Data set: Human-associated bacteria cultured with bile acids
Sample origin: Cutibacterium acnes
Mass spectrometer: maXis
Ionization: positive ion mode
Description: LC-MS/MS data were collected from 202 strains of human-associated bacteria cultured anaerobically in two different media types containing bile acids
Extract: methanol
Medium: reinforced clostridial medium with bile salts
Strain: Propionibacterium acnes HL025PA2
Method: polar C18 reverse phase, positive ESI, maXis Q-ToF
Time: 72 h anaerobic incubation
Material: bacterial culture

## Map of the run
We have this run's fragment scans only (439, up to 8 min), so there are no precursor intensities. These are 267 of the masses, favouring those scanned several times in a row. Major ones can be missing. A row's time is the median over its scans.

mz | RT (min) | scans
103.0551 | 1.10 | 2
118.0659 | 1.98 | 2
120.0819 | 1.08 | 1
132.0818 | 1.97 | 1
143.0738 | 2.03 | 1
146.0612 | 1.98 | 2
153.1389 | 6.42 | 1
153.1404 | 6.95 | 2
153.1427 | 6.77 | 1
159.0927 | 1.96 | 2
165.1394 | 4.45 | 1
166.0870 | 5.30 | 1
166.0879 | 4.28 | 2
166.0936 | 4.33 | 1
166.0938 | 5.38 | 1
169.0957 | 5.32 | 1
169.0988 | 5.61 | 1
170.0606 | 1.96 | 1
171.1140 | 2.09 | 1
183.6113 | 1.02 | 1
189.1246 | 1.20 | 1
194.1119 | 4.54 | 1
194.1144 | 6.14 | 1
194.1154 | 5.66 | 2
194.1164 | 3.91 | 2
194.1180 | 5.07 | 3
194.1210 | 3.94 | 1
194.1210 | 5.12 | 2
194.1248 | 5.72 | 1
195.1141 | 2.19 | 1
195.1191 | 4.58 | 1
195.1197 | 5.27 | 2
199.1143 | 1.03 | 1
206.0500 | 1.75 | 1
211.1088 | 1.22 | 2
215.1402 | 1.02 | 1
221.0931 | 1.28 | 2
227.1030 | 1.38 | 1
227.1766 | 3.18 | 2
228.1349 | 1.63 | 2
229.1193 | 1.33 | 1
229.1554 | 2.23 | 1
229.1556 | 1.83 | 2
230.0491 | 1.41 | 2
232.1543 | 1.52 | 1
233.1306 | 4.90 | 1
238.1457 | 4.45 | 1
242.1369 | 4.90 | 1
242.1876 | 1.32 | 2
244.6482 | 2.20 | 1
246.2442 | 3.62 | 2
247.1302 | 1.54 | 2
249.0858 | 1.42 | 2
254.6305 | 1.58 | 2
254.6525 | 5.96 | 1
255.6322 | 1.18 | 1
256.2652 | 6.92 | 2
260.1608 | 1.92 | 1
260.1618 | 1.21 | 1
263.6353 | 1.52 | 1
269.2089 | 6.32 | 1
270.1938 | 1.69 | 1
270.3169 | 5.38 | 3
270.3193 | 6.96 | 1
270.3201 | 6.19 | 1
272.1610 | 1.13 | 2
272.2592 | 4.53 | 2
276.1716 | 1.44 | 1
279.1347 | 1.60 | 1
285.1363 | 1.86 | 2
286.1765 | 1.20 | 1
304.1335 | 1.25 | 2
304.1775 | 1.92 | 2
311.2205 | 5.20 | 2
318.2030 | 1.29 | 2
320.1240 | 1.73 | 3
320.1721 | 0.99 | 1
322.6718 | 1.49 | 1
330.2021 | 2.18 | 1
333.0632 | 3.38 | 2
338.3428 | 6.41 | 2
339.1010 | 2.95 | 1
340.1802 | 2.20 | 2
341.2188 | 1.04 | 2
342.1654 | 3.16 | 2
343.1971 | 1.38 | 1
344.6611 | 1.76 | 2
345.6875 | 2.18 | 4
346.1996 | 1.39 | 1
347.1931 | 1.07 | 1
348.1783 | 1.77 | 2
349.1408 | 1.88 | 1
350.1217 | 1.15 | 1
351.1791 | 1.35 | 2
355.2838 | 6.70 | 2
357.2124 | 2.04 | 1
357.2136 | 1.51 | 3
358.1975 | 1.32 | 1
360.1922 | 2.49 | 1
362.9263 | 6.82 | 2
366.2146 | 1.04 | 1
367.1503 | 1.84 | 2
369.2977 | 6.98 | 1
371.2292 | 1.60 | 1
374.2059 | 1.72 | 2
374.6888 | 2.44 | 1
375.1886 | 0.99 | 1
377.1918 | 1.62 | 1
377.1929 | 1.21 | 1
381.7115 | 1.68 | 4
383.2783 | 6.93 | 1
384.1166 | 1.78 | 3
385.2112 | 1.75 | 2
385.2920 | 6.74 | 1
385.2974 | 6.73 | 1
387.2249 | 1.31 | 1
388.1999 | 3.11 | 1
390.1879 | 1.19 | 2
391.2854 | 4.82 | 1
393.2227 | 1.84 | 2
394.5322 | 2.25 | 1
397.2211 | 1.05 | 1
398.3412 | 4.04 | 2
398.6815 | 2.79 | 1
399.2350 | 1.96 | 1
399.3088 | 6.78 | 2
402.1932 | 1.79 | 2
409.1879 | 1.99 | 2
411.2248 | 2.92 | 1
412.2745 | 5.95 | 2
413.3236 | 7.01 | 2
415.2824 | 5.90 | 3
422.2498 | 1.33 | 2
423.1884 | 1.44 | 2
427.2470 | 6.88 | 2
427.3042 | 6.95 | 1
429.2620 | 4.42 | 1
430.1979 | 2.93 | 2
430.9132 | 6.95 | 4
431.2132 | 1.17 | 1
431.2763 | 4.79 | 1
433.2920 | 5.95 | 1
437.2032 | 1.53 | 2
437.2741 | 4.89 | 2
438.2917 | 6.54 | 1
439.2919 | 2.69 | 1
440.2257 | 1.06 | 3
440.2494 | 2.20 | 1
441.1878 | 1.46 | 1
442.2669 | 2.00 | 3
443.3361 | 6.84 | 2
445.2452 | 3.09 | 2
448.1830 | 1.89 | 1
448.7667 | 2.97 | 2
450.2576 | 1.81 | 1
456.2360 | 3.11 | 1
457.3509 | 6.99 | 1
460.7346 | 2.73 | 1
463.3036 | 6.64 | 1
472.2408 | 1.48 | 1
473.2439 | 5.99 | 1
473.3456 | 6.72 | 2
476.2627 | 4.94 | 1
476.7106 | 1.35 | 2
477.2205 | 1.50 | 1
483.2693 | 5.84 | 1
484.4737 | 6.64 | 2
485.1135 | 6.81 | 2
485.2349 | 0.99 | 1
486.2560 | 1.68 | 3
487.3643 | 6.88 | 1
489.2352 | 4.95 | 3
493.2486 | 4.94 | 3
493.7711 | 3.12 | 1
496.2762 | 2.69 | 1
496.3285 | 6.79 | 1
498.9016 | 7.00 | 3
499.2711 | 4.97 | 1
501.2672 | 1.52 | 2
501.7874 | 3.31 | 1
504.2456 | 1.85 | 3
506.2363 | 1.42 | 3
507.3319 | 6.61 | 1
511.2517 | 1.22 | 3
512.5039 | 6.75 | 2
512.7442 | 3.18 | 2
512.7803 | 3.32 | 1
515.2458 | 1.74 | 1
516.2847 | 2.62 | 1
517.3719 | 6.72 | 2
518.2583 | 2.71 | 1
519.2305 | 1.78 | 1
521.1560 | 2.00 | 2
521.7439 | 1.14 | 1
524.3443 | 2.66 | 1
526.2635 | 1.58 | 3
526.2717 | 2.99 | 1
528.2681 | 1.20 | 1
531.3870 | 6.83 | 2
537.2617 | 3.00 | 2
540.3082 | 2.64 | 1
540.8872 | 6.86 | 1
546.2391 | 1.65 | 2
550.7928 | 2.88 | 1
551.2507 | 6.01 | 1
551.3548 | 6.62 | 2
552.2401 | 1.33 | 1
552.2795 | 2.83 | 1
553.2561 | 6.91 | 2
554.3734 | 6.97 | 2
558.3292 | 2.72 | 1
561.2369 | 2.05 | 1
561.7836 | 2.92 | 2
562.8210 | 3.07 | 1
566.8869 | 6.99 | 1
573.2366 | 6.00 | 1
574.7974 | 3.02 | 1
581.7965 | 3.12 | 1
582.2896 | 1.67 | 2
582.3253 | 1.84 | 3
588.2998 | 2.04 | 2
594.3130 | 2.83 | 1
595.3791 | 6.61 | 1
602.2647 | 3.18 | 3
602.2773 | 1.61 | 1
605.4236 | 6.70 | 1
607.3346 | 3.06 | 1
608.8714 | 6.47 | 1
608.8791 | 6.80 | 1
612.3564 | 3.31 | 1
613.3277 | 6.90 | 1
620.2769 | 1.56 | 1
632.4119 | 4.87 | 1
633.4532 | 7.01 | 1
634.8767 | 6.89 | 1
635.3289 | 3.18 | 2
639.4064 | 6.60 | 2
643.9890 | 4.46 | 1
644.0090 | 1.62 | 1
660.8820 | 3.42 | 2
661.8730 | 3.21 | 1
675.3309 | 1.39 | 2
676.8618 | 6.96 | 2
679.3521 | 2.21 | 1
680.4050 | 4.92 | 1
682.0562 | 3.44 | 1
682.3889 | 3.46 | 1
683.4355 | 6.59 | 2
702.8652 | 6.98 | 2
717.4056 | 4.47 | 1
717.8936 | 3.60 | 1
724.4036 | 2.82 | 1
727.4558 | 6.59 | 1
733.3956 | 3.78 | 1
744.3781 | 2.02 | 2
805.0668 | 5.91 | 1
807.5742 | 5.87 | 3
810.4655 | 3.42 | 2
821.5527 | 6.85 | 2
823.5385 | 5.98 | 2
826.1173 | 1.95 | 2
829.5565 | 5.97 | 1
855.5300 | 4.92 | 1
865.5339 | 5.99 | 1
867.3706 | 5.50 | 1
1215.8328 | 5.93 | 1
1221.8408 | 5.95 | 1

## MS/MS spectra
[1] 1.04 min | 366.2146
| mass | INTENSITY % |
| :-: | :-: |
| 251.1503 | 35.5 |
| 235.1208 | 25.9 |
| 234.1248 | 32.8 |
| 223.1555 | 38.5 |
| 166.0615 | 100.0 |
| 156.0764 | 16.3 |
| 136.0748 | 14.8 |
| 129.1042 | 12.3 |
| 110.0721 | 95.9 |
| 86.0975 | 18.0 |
Tentatively CCC(C)C(N)C(=O)NC(Cc1cnc[nH]1)C(=O)N1CCCC1C(=O)O or a related isomer (C17H27N5O4, [M+H]+).
Annotated peaks: 251.1503 C12H19N4O2+; 235.1208 C13H17NO3+•; 223.1555 C11H19N4O+; 166.0615 C7H8N3O2+; 156.0764 C6H10N3O2+; 136.0748 C8H10NO+; 110.0721 C5H8N3+

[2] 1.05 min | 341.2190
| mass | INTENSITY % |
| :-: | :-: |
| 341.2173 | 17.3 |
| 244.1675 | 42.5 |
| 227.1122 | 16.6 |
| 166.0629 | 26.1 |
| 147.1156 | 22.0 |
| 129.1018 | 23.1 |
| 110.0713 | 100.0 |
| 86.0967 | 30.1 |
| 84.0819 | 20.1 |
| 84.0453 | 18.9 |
C16H29N4O4+; most likely C16H28N4O4 as [M+H]+. No structure assigned. This scan alone may not settle the call.
Annotated peaks: 341.2173 C16H29N4O4+ precursor; 166.0629 C9H10O3+•; 129.1018 C6H13N2O+; 110.0713 C5H8N3+; 86.0967 C5H12N+; 84.0453 C4H6NO+
Ranked candidates for C16H28N4O4 [M+H]+: 0.18 prolylprolyllysine, NCCCCC(NC(=O)C1CCCN1C(=O)C1CCCN1)C(=O)O; 0.82 other

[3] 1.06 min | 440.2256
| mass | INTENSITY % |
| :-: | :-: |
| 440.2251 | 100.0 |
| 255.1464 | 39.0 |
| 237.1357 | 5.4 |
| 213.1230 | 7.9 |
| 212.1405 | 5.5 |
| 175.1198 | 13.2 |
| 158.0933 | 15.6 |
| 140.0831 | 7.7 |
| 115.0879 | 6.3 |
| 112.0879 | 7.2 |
C18H30N7O6+; most likely C18H29N7O6 as [M+H]+. No structure assigned. Likely class: Polypeptides.
Annotated peaks: 440.2251 C18H30N7O6+ precursor; 213.1230 C10H17N2O3+; 175.1198 C6H15N4O2+
Ranked candidates for C18H29N7O6 [M+H]+: 0.16 N=C(N)NCCCC(NC(=O)C1CCCN1C(=O)CNC(=O)C1CCC(=O)N1)C(=O)O (in silico); 0.84 other

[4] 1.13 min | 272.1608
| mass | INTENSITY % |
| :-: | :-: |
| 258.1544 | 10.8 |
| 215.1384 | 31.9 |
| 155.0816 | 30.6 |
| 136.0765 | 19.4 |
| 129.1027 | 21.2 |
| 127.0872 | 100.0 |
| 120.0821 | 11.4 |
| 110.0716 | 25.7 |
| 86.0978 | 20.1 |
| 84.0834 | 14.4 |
C12H22N3O4+; most likely C12H21N3O4 as [M+H]+. No structure assigned. Likely class: Carboxylic acids and derivatives.
Annotated peaks: 215.1384 C10H19N2O3+ loss of C2H3NO; 155.0816 C7H11N2O2+; 136.0765 C8H10NO+; 129.1027 C6H13N2O+; 127.0872 C6H11N2O+; 110.0716 C5H8N3+
Ranked candidates for C12H21N3O4 [M+H]+: 0.20 Pro-Gly-Val, CC(C)C(NC(=O)CNC(=O)C1CCCN1)C(=O)O; 0.04 Gly-Pro-Val, CC(C)C(NC(=O)C1CCCN1C(=O)CN)C(=O)O; 0.76 other

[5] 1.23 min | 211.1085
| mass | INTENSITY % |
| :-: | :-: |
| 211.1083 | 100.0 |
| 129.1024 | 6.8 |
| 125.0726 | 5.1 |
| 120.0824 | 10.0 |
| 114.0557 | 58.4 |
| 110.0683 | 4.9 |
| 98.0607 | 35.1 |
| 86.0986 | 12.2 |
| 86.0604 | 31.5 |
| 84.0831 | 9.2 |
Tentatively Cyclic-Pro-hyp, O=C1C2CC(O)CN2C(=O)C2CCCN12 or a related isomer (C10H14N2O3, [M+H]+). Likely class: Carboxylic acids and derivatives.
Annotated peaks: 211.1083 C10H15N2O3+ precursor; 129.1024 C6H13N2O+ loss of C4H2O2; 114.0557 C5H8NO2+ loss of C5H7NO; 98.0607 C5H8NO+; 86.0604 C4H8NO+

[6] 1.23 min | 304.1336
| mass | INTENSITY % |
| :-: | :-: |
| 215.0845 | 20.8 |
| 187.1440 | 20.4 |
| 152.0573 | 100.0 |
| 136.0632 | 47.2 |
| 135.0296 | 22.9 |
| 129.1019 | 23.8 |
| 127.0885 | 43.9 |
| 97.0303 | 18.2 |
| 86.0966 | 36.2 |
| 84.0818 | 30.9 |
C12H22N3O4S+; most likely C12H21N3O4S as [M+H]+. No structure assigned.
Annotated peaks: 215.0845 C9H15N2O2S+ loss of C3H7NO2; 187.1440 C9H19N2O2+; 152.0573 C7H8N2O2+•; 136.0632 C7H8N2O+•; 129.1019 C6H13N2O+; 86.0966 C5H12N+
Ranked candidates for C12H21N3O4S [M+H]+: 0.18 Gly-Pro-Met, CSCCC(NC(=O)C1CCCN1C(=O)CN)C(=O)O; 0.82 other

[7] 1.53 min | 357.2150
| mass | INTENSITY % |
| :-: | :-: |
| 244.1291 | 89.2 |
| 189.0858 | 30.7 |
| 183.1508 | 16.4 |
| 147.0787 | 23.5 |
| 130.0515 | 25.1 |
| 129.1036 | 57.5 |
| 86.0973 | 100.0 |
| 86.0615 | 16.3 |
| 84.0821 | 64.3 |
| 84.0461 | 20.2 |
C16H29N4O5+; most likely C16H28N4O5 as [M+H]+. No structure assigned.
Annotated peaks: 244.1291 C10H18N3O4+; 147.0787 C8H9N3+•; 130.0515 C8H6N2+•; 86.0973 C5H12N+
Ranked candidates for C16H28N4O5 [M+H]+: 0.18 Leu-Pro-Gln, CC(C)CC(N)C(=O)N1CCCC1C(=O)NC(CCC(N)=O)C(=O)O; 0.15 Ile-Pro-Gln, CCC(C)C(N)C(=O)N1CCCC1C(=O)NC(CCC(N)=O)C(=O)O; 0.67 other

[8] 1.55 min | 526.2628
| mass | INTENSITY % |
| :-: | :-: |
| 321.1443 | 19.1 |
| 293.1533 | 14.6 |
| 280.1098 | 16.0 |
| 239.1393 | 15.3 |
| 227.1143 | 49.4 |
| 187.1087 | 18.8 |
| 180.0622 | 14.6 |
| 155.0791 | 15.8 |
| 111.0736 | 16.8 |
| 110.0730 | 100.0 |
C22H36N7O8+; most likely C22H35N7O8 as [M+H]+. No structure assigned. Likely class: Polypeptides. This scan alone may not settle the call.
Annotated peaks: 321.1443 C16H21N2O5+; 239.1393 C12H19N2O3+; 227.1143 C9H15N4O3+; 187.1087 C8H15N2O3+
Ranked candidates for C22H35N7O8 [M+H]+: 0.11 CCC(C)C(NC(=O)CNC(=O)C(N)CCC(=O)O)C(=O)NC(Cc1cnc[nH]1)C(=O)NC(C)C(=O)O (in silico); 0.06 CC(C)CC(NC(=O)CNC(=O)C(N)CCC(=O)O)C(=O)NC(Cc1cnc[nH]1)C(=O)NC(C)C(=O)O; 0.83 other

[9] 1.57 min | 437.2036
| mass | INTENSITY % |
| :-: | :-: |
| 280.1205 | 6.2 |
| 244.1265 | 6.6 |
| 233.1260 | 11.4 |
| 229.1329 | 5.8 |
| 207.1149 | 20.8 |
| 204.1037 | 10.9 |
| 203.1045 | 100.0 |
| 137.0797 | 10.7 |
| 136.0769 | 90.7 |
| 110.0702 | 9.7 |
C20H29N4O7+; most likely C20H28N4O7 as [M+H]+. No structure assigned.

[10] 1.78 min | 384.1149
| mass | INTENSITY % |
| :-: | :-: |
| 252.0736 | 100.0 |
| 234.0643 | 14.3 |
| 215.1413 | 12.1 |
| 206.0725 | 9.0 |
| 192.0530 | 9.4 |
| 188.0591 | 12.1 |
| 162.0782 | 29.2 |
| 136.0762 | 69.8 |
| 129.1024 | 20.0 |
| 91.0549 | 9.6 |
[M+H]+ of C14H17N5O8, probably S-N6-succinyladenosine, O=C(O)CC(Nc1ncnc2c1ncn2C1OC(CO)C(O)C1O)C(=O)O. Likely class: Purine nucleosides.
Annotated peaks: 252.0736 C9H10N5O4+ (piece *n1cnc2c(NC(CC(=O)O)C(=O)O)ncnc21); 234.0643 C11H10N2O4+•; 188.0591 C10H8N2O2+•; 162.0782 C7H8N5+; 136.0762 C8H10NO+; 129.1024 C6H13N2O+; 91.0549 C7H7+
Ranked candidates for C14H17N5O8 [M+H]+: 0.78 S-N6-succinyladenosine, O=C(O)CC(Nc1ncnc2c1ncn2C1OC(CO)C(O)C1O)C(=O)O; 0.22 other

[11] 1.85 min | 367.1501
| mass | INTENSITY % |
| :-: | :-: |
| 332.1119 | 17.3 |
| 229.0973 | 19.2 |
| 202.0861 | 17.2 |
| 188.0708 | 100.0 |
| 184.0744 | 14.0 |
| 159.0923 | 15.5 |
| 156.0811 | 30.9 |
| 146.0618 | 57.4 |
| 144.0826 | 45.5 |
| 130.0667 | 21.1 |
Tentatively 1-beta-D-Glucopyranosyl-L-tryptophan, NC(Cc1cn(C2OC(CO)C(O)C(O)C2O)c2ccccc12)C(=O)O (C17H22N2O7, [M+H]+). Likely class: Nucleoside and nucleotide analogues.
Annotated peaks: 332.1119 C17H18NO6+ loss of H2O + NH3; 229.0973 C13H13N2O2+; 202.0861 C12H12NO2+; 188.0708 C11H10NO2+; 159.0923 C10H11N2+; 156.0811 C11H10N+
Ranked candidates for C17H22N2O7 [M+H]+: 0.68 1-beta-D-Glucopyranosyl-L-tryptophan, NC(Cc1cn(C2OC(CO)C(O)C(O)C2O)c2ccccc12)C(=O)O; 0.09 Tryptophan 2-C-mannoside, NC(Cc1c(C2OC(CO)C(O)C(O)C2O)[nH]c2ccccc12)C(=O)O; 0.23 other

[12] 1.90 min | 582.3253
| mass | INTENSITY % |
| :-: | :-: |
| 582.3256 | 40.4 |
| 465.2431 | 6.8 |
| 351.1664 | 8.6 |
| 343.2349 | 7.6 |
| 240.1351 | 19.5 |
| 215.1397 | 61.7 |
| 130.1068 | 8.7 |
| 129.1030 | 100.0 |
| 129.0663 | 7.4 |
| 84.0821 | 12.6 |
C26H44N7O8+; most likely C26H43N7O8 as [M+H]+. No structure assigned. Likely class: Polypeptides.
Annotated peaks: 582.3256 C26H44N7O8+ precursor; 465.2431 C21H33N6O6+; 351.1664 C16H23N4O5+; 343.2349 C16H31N4O4+; 240.1351 C11H18N3O3+; 215.1397 C10H19N2O3+; 129.1030 C6H13N2O+; 129.0663 C5H9N2O2+

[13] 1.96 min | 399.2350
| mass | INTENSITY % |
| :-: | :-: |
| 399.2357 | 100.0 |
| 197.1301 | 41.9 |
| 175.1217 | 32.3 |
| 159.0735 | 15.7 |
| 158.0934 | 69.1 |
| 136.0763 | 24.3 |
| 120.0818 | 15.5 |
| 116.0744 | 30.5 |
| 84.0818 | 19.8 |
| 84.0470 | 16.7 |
Tentatively Pyroglutamylisoleucylarginine, CCC(C)C(NC(=O)C1CCC(=O)N1)C(=O)NC(CCCN=C(N)N)C(=O)O or a related isomer (C17H30N6O5, [M+H]+).

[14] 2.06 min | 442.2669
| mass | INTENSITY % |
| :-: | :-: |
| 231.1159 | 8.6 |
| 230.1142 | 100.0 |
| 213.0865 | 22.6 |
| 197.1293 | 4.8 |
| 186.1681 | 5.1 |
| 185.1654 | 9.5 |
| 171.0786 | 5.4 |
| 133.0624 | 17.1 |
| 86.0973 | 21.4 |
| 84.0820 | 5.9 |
C20H36N5O6+; most likely C20H35N5O6 as [M+H]+. No structure assigned.
Annotated peaks: 230.1142 C9H16N3O4+; 213.0865 C9H13N2O4+; 197.1293 C10H17N2O2+; 185.1654 C10H21N2O+; 86.0973 C5H12N+
Ranked candidates for C20H35N5O6 [M+H]+: 0.09 CC(C)CC(N)C(=O)NC(C(=O)N1CCCC1C(=O)NC(CC(N)=O)C(=O)O)C(C)C (in silico); 0.06 CCC(C)C(N)C(=O)NC(C(=O)N1CCCC1C(=O)NC(CC(N)=O)C(=O)O)C(C)C (in silico); 0.85 other

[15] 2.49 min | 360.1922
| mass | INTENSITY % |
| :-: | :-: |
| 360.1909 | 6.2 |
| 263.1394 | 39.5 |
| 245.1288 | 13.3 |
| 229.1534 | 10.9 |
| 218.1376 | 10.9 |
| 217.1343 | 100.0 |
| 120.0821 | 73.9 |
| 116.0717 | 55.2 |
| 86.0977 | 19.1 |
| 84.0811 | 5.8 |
[M+H]+ of C19H25N3O4; probably Pro-Phe-Pro, O=C(NC(Cc1ccccc1)C(=O)N1CCCC1C(=O)O)C1CCCN1 or a near isomer. Likely class: Polypeptides.
Annotated peaks: 360.1909 C19H26N3O4+ precursor; 263.1394 C14H19N2O3+ loss of C5H7NO; 245.1288 C14H17N2O2+; 229.1534 C11H21N2O3+; 217.1343 C13H17N2O+; 84.0811 C5H10N+

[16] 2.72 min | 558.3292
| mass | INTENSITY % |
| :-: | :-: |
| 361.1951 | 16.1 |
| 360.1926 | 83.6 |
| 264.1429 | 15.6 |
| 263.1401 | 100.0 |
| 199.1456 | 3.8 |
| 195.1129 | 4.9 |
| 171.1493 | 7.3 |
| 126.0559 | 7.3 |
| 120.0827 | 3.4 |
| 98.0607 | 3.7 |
[M+H]+ of C29H43N5O6; probably CC(C)C(N)C(=O)NC(C(=O)N1CCCC1C(=O)N1CCCC1C(=O)NC(Cc1ccccc1)C(=O)O)C(C)C or a near isomer. Likely class: Polypeptides.
Annotated peaks: 360.1926 C19H26N3O4+; 263.1401 C14H19N2O3+; 195.1129 C10H15N2O2+; 171.1493 C9H19N2O+; 126.0559 C6H8NO2+

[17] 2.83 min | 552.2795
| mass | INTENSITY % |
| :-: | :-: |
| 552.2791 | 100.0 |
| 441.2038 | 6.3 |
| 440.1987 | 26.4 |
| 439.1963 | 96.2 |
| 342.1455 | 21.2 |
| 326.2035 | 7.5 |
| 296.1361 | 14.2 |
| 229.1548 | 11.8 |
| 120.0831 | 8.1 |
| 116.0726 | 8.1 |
Tentatively CCC(C)C(NC(=O)C1CCCN1C(=O)C(Cc1ccccc1)NC(=O)C1CCCN1C(=O)CN)C(=O)O or a related isomer (C27H39N5O6, [M+Na]+).
Annotated peaks: 552.2791 C27H39N5NaO6+ precursor; 229.1548 C11H21N2O3+
Ranked candidates for C27H39N5O6 [M+Na]+: 0.11 CCC(C)C(NC(=O)C1CCCN1C(=O)C(Cc1ccccc1)NC(=O)C1CCCN1C(=O)CN)C(=O)O; 0.05 CC(C)CC(NC(=O)C1CCCN1C(=O)C(Cc1ccccc1)NC(=O)C1CCCN1C(=O)CN)C(=O)O; 0.84 other

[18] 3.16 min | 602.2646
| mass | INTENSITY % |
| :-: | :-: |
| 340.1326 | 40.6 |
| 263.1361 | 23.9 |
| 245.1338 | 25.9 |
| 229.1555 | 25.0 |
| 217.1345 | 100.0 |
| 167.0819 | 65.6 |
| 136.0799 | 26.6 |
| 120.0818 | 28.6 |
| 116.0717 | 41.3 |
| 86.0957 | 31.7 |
C29H40N5O7S+; most likely C29H39N5O7S as [M+H]+. No structure assigned. This scan alone may not settle the call.
Annotated peaks: 340.1326 C15H22N3O4S+; 245.1338 C19H17+; 229.1555 C11H21N2O3+; 217.1345 C13H17N2O+; 167.0819 C8H11N2O2+; 136.0799 C5H14NOS+; 86.0957 C5H12N+
Ranked candidates for C29H39N5O7S [M+H]+: 0.20 CSCCC(NC(=O)C1CCC(=O)N1)C(=O)N1CCCC1C(=O)NC(Cc1ccccc1)C(=O)N1CCCC1C(=O)O (in silico); 0.80 other

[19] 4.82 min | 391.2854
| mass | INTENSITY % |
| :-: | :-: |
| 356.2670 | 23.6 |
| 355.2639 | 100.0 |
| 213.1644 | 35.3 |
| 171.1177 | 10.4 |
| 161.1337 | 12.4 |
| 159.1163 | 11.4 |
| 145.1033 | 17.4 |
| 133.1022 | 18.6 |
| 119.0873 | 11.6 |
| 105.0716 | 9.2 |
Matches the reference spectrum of cholic acid. Formula C24H40O5, ion [M+H-H2O]+, structure C12CC(O)CCC1(C)C1CC(O)C3(C)C(C(C)CCC(=O)O)CCC3C1C(O)C2. Could also be 1,3,12-Trihydroxycholan-24-oic acid (CC(CCC(=O)O)C1CCC2C3CCC4CC(O)CC(O)C4(C)C3CC(O)C12C). Belongs to Steroids and steroid derivatives.
Annotated peaks: 355.2639 C24H35O2+ loss of 2 H2O; 213.1644 C16H21+; 171.1177 C13H15+; 159.1163 C12H15+

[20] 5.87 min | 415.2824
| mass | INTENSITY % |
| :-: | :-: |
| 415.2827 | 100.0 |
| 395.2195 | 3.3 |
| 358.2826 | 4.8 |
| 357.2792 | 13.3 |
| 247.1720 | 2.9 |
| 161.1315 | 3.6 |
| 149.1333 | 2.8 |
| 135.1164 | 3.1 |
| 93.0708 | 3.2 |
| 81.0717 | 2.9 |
C24H40NaO4+; most likely C24H40O4 as [M+Na]+. No structure assigned. Likely class: Steroids and steroid derivatives.
Annotated peaks: 415.2827 C24H40NaO4+ precursor; 357.2792 C24H37O2+; 161.1315 C12H17+; 149.1333 C11H17+; 135.1164 C10H15+; 93.0708 C7H9+
Ranked candidates for C24H40O4 [M+Na]+: 0.10 Deoxycholic acid, CC(CCC(=O)O)C1CCC2C3CCC4CC(O)CCC4(C)C3CC(O)C12C; 0.06 Hyodeoxycholic acid, CC(CCC(=O)O)C1CCC2C3CC(O)C4CC(O)CCC4(C)C3CCC12C; 0.06 ChenoDeoxyCholic acid, CC(CCC(=O)O)C1CCC2C3C(O)CC4CC(O)CCC4(C)C3CCC12C; 0.04 1beta,3alpha-Dihydroxy-5beta-cholan-24-oic Acid, CC(CCC(=O)O)C1CCC2C3CCC4CC(O)CC(O)C4(C)C3CCC12C; 0.04 CC(CCC(=O)O)C1CCC2C3CCC4CC(O)CCC4(C)C3C(O)CC12C; 0.70 other

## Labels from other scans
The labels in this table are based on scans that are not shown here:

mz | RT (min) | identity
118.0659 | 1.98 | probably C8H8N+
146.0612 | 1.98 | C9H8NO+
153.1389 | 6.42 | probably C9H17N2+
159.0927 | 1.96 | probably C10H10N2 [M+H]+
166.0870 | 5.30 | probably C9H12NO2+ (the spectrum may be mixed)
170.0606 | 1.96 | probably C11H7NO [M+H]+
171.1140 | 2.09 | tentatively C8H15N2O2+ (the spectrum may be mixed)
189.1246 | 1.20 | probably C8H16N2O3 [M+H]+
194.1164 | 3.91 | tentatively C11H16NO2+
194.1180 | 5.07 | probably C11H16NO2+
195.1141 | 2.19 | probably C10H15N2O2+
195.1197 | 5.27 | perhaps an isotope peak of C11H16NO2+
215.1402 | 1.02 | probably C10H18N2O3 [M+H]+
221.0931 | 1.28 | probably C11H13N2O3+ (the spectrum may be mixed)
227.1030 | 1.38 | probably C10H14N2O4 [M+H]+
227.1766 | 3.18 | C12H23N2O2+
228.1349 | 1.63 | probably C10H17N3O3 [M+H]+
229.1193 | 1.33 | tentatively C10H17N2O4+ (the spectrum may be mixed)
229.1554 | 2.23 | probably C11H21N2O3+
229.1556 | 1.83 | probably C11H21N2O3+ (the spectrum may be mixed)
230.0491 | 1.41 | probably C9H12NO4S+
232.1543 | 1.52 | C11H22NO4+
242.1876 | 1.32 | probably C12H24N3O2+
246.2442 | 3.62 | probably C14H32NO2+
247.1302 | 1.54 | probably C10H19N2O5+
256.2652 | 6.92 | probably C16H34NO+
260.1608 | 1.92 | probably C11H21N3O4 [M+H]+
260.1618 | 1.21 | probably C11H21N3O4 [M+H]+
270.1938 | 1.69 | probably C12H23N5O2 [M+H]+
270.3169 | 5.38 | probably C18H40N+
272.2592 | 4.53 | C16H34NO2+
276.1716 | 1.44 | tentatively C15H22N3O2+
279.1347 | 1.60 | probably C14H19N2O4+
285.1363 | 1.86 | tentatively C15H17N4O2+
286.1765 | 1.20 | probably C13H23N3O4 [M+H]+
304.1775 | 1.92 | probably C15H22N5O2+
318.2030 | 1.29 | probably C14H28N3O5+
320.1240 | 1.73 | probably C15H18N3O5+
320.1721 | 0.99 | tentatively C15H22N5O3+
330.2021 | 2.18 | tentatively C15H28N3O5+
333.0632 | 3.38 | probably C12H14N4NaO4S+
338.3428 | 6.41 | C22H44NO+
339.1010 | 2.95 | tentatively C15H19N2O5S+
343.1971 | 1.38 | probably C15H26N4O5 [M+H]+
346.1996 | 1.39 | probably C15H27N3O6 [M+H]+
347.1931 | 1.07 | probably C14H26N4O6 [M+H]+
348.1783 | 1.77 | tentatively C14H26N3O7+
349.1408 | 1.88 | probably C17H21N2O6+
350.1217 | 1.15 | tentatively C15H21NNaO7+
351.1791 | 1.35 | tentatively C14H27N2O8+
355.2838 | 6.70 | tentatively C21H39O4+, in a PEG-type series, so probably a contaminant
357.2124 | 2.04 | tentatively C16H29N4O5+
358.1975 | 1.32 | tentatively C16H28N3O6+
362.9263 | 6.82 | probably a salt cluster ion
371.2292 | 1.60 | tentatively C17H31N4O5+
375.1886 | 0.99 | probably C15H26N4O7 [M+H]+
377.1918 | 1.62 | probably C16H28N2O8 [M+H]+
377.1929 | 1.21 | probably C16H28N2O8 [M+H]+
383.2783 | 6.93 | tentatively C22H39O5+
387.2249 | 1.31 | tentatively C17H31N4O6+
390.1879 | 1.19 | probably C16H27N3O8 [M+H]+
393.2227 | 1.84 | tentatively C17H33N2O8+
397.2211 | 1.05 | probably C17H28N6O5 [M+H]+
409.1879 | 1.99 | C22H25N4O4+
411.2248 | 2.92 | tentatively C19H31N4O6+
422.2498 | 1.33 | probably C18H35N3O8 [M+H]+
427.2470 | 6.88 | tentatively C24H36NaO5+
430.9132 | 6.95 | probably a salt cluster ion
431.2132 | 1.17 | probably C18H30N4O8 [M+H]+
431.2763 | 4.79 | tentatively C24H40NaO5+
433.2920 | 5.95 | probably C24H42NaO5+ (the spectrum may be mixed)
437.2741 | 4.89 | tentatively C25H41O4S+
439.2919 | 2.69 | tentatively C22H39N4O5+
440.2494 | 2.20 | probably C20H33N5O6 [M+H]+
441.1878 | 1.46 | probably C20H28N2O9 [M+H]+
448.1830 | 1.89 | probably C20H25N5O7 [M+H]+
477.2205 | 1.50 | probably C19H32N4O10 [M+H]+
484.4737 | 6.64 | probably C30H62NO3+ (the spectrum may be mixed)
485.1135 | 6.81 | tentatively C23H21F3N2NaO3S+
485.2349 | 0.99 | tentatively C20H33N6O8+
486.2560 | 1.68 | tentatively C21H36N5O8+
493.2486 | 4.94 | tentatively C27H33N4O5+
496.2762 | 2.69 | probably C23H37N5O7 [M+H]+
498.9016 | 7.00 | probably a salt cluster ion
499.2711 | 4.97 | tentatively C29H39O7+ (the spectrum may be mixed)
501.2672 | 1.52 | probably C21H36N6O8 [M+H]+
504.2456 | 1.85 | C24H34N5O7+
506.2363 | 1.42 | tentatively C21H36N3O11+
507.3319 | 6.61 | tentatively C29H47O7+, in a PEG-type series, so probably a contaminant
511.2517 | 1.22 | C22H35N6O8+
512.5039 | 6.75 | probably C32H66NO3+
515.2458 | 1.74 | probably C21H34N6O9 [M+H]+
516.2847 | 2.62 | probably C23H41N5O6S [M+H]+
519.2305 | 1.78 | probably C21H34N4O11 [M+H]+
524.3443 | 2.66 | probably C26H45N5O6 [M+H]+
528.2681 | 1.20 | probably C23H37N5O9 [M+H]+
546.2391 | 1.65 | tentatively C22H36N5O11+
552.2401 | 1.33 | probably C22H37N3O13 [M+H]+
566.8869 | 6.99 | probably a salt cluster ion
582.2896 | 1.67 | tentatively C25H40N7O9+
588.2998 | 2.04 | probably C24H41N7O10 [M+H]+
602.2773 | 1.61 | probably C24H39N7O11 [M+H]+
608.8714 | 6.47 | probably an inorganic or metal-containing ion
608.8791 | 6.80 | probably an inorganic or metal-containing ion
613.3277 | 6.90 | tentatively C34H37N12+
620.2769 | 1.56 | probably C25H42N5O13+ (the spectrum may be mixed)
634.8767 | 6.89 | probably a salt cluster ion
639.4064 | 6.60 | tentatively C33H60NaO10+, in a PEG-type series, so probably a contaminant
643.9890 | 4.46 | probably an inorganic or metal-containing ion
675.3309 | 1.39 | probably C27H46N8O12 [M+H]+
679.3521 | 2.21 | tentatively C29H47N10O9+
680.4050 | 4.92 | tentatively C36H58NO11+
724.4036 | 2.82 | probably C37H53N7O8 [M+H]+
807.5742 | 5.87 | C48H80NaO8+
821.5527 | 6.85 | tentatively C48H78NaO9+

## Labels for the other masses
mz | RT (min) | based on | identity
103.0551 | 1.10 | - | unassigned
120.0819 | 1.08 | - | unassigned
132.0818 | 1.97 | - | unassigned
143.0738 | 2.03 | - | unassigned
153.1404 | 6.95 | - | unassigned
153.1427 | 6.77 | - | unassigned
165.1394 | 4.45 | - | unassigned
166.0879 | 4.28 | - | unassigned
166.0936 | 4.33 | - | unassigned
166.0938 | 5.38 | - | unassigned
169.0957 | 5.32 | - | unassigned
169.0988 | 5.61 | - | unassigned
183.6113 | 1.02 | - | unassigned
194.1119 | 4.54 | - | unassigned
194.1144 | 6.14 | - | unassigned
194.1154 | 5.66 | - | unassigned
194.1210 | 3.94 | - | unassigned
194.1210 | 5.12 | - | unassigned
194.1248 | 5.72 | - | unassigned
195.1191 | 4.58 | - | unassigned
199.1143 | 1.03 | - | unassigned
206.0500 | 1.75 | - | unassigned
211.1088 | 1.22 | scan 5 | tentatively Cyclic-Pro-hyp or an isomer, C10H14N2O3 [M+H]+
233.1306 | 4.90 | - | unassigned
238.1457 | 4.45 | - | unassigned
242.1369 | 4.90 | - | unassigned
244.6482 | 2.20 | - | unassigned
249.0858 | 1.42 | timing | probably [M+Na]+ of the molecule that gives 227.1030 (C10H14N2O4)
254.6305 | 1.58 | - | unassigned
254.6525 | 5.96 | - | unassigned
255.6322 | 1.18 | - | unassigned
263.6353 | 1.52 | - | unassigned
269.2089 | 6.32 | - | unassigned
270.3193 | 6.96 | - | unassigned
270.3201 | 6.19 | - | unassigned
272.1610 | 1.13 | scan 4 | probably C12H21N3O4 [M+H]+
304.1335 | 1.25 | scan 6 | probably C12H21N3O4S [M+H]+
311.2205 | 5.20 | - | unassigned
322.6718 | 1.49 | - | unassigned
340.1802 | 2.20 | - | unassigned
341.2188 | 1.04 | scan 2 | probably C16H28N4O4 [M+H]+
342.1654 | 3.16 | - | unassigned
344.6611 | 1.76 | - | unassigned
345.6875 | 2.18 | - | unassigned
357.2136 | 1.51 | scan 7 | probably C16H28N4O5 [M+H]+
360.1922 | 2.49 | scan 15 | likely Pro-Phe-Pro or an isomer, C19H25N3O4 [M+H]+
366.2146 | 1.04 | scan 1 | tentatively CCC(C)C(N)C(=O)NC(Cc1cnc[nH]1)C(=O)N1CCCC1C(=O)O or an isomer, C17H27N5O4 [M+H]+
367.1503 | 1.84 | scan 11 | tentatively 1-beta-D-Glucopyranosyl-L-tryptophan, C17H22N2O7 [M+H]+
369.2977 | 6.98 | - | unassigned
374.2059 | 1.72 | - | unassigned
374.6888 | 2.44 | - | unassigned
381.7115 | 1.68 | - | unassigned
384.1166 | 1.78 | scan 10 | likely S-N6-succinyladenosine, C14H17N5O8 [M+H]+
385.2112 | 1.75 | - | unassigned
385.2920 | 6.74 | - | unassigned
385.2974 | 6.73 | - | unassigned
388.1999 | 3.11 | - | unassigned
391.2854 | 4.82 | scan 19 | putatively cholic acid or an isomer, C24H40O5 [M+H-H2O]+
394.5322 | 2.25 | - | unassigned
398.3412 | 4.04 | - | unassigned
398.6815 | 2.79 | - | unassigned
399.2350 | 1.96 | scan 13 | tentatively Pyroglutamylisoleucylarginine or an isomer, C17H30N6O5 [M+H]+
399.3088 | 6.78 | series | likely an ethoxylated polymer, one of a series 44.026 Da apart in neutral mass
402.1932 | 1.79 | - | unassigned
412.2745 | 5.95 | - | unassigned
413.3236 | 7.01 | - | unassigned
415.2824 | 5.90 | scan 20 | probably C24H40O4 [M+Na]+
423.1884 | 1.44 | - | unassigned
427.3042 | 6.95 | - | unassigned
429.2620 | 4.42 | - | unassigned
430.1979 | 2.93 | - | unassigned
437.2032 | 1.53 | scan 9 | probably C20H28N4O7 [M+H]+
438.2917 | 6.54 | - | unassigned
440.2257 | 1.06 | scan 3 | probably C18H29N7O6 [M+H]+
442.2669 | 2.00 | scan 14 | probably C20H35N5O6 [M+H]+
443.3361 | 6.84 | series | likely an ethoxylated polymer, one of a series 44.026 Da apart in neutral mass
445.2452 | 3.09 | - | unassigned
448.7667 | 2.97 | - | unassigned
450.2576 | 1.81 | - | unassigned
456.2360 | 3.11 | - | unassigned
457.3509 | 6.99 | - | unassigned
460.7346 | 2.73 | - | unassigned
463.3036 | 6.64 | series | likely an ethoxylated polymer, one of a series 44.026 Da apart in neutral mass
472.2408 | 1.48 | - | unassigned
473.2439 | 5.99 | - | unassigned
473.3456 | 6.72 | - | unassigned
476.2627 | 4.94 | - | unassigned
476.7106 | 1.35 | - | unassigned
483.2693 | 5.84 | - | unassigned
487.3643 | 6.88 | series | likely an ethoxylated polymer, one of a series 44.026 Da apart in neutral mass
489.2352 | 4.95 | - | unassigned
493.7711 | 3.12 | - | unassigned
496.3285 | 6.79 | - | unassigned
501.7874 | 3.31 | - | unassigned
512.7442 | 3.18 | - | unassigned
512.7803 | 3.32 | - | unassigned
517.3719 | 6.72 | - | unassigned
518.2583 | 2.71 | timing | probably [M+Na]+ of the molecule that gives 496.2762 (C23H37N5O7)
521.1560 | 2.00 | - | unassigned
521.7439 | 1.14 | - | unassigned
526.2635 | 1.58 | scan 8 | probably C22H35N7O8 [M+H]+
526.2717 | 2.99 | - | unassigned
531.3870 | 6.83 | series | likely an ethoxylated polymer, one of a series 44.026 Da apart in neutral mass
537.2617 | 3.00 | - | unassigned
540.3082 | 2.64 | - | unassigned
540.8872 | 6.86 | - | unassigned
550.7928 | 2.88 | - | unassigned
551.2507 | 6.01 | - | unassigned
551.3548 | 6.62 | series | likely an ethoxylated polymer, one of a series 44.026 Da apart in neutral mass
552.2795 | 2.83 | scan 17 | tentatively CCC(C)C(NC(=O)C1CCCN1C(=O)C(Cc1ccccc1)NC(=O)C1CCCN1C(=O)CN)C(=O)O or an isomer, C27H39N5O6 [M+Na]+
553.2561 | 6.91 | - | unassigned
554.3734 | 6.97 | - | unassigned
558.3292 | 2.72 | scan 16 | likely CC(C)C(N)C(=O)NC(C(=O)N1CCCC1C(=O)N1CCCC1C(=O)NC(Cc1ccccc1)C(=O)O)C(C)C or an isomer, C29H43N5O6 [M+H]+
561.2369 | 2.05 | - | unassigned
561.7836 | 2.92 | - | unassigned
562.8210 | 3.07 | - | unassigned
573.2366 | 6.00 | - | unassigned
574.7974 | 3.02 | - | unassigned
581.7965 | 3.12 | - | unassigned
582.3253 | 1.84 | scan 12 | probably C26H43N7O8 [M+H]+
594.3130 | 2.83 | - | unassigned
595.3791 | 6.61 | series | likely an ethoxylated polymer, one of a series 44.026 Da apart in neutral mass
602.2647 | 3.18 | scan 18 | probably C29H39N5O7S [M+H]+
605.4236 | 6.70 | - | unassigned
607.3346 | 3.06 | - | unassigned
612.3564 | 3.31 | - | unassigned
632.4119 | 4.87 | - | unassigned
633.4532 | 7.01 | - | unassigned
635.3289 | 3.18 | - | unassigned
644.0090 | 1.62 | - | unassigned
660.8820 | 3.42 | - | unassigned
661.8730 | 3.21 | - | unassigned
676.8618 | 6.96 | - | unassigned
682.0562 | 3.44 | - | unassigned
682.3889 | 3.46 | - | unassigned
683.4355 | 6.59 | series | likely an ethoxylated polymer, one of a series 44.026 Da apart in neutral mass
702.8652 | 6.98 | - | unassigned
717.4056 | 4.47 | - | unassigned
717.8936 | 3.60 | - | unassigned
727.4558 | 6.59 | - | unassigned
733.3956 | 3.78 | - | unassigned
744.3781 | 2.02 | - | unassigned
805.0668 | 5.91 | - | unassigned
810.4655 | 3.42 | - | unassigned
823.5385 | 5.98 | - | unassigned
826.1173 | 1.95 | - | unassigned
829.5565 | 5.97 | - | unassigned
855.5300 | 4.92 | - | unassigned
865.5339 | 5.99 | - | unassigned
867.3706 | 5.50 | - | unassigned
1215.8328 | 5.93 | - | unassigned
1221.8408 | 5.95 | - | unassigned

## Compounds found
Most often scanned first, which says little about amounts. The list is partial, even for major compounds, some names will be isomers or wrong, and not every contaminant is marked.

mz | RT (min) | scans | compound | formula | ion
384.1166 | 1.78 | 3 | likely S-N6-succinyladenosine | C14H17N5O8 | [M+H]+
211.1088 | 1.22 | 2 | tentatively Cyclic-Pro-hyp or an isomer | C10H14N2O3 | [M+H]+
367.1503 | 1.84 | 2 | tentatively 1-beta-D-Glucopyranosyl-L-tryptophan | C17H22N2O7 | [M+H]+
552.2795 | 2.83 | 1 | tentatively CCC(C)C(NC(=O)C1CCCN1C(=O)C(Cc1ccccc1)NC(=O)C1CCCN1C(=O)CN)C(=O)O or an isomer | C27H39N5O6 | [M+Na]+
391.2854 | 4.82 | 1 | putatively cholic acid or an isomer | C24H40O5 | [M+H-H2O]+
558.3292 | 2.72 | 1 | likely CC(C)C(N)C(=O)NC(C(=O)N1CCCC1C(=O)N1CCCC1C(=O)NC(Cc1ccccc1)C(=O)O)C(C)C or an isomer | C29H43N5O6 | [M+H]+
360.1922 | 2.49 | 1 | likely Pro-Phe-Pro or an isomer | C19H25N3O4 | [M+H]+
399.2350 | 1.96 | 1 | tentatively Pyroglutamylisoleucylarginine or an isomer | C17H30N6O5 | [M+H]+
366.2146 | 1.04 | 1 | tentatively CCC(C)C(N)C(=O)NC(Cc1cnc[nH]1)C(=O)N1CCCC1C(=O)O or an isomer | C17H27N5O4 | [M+H]+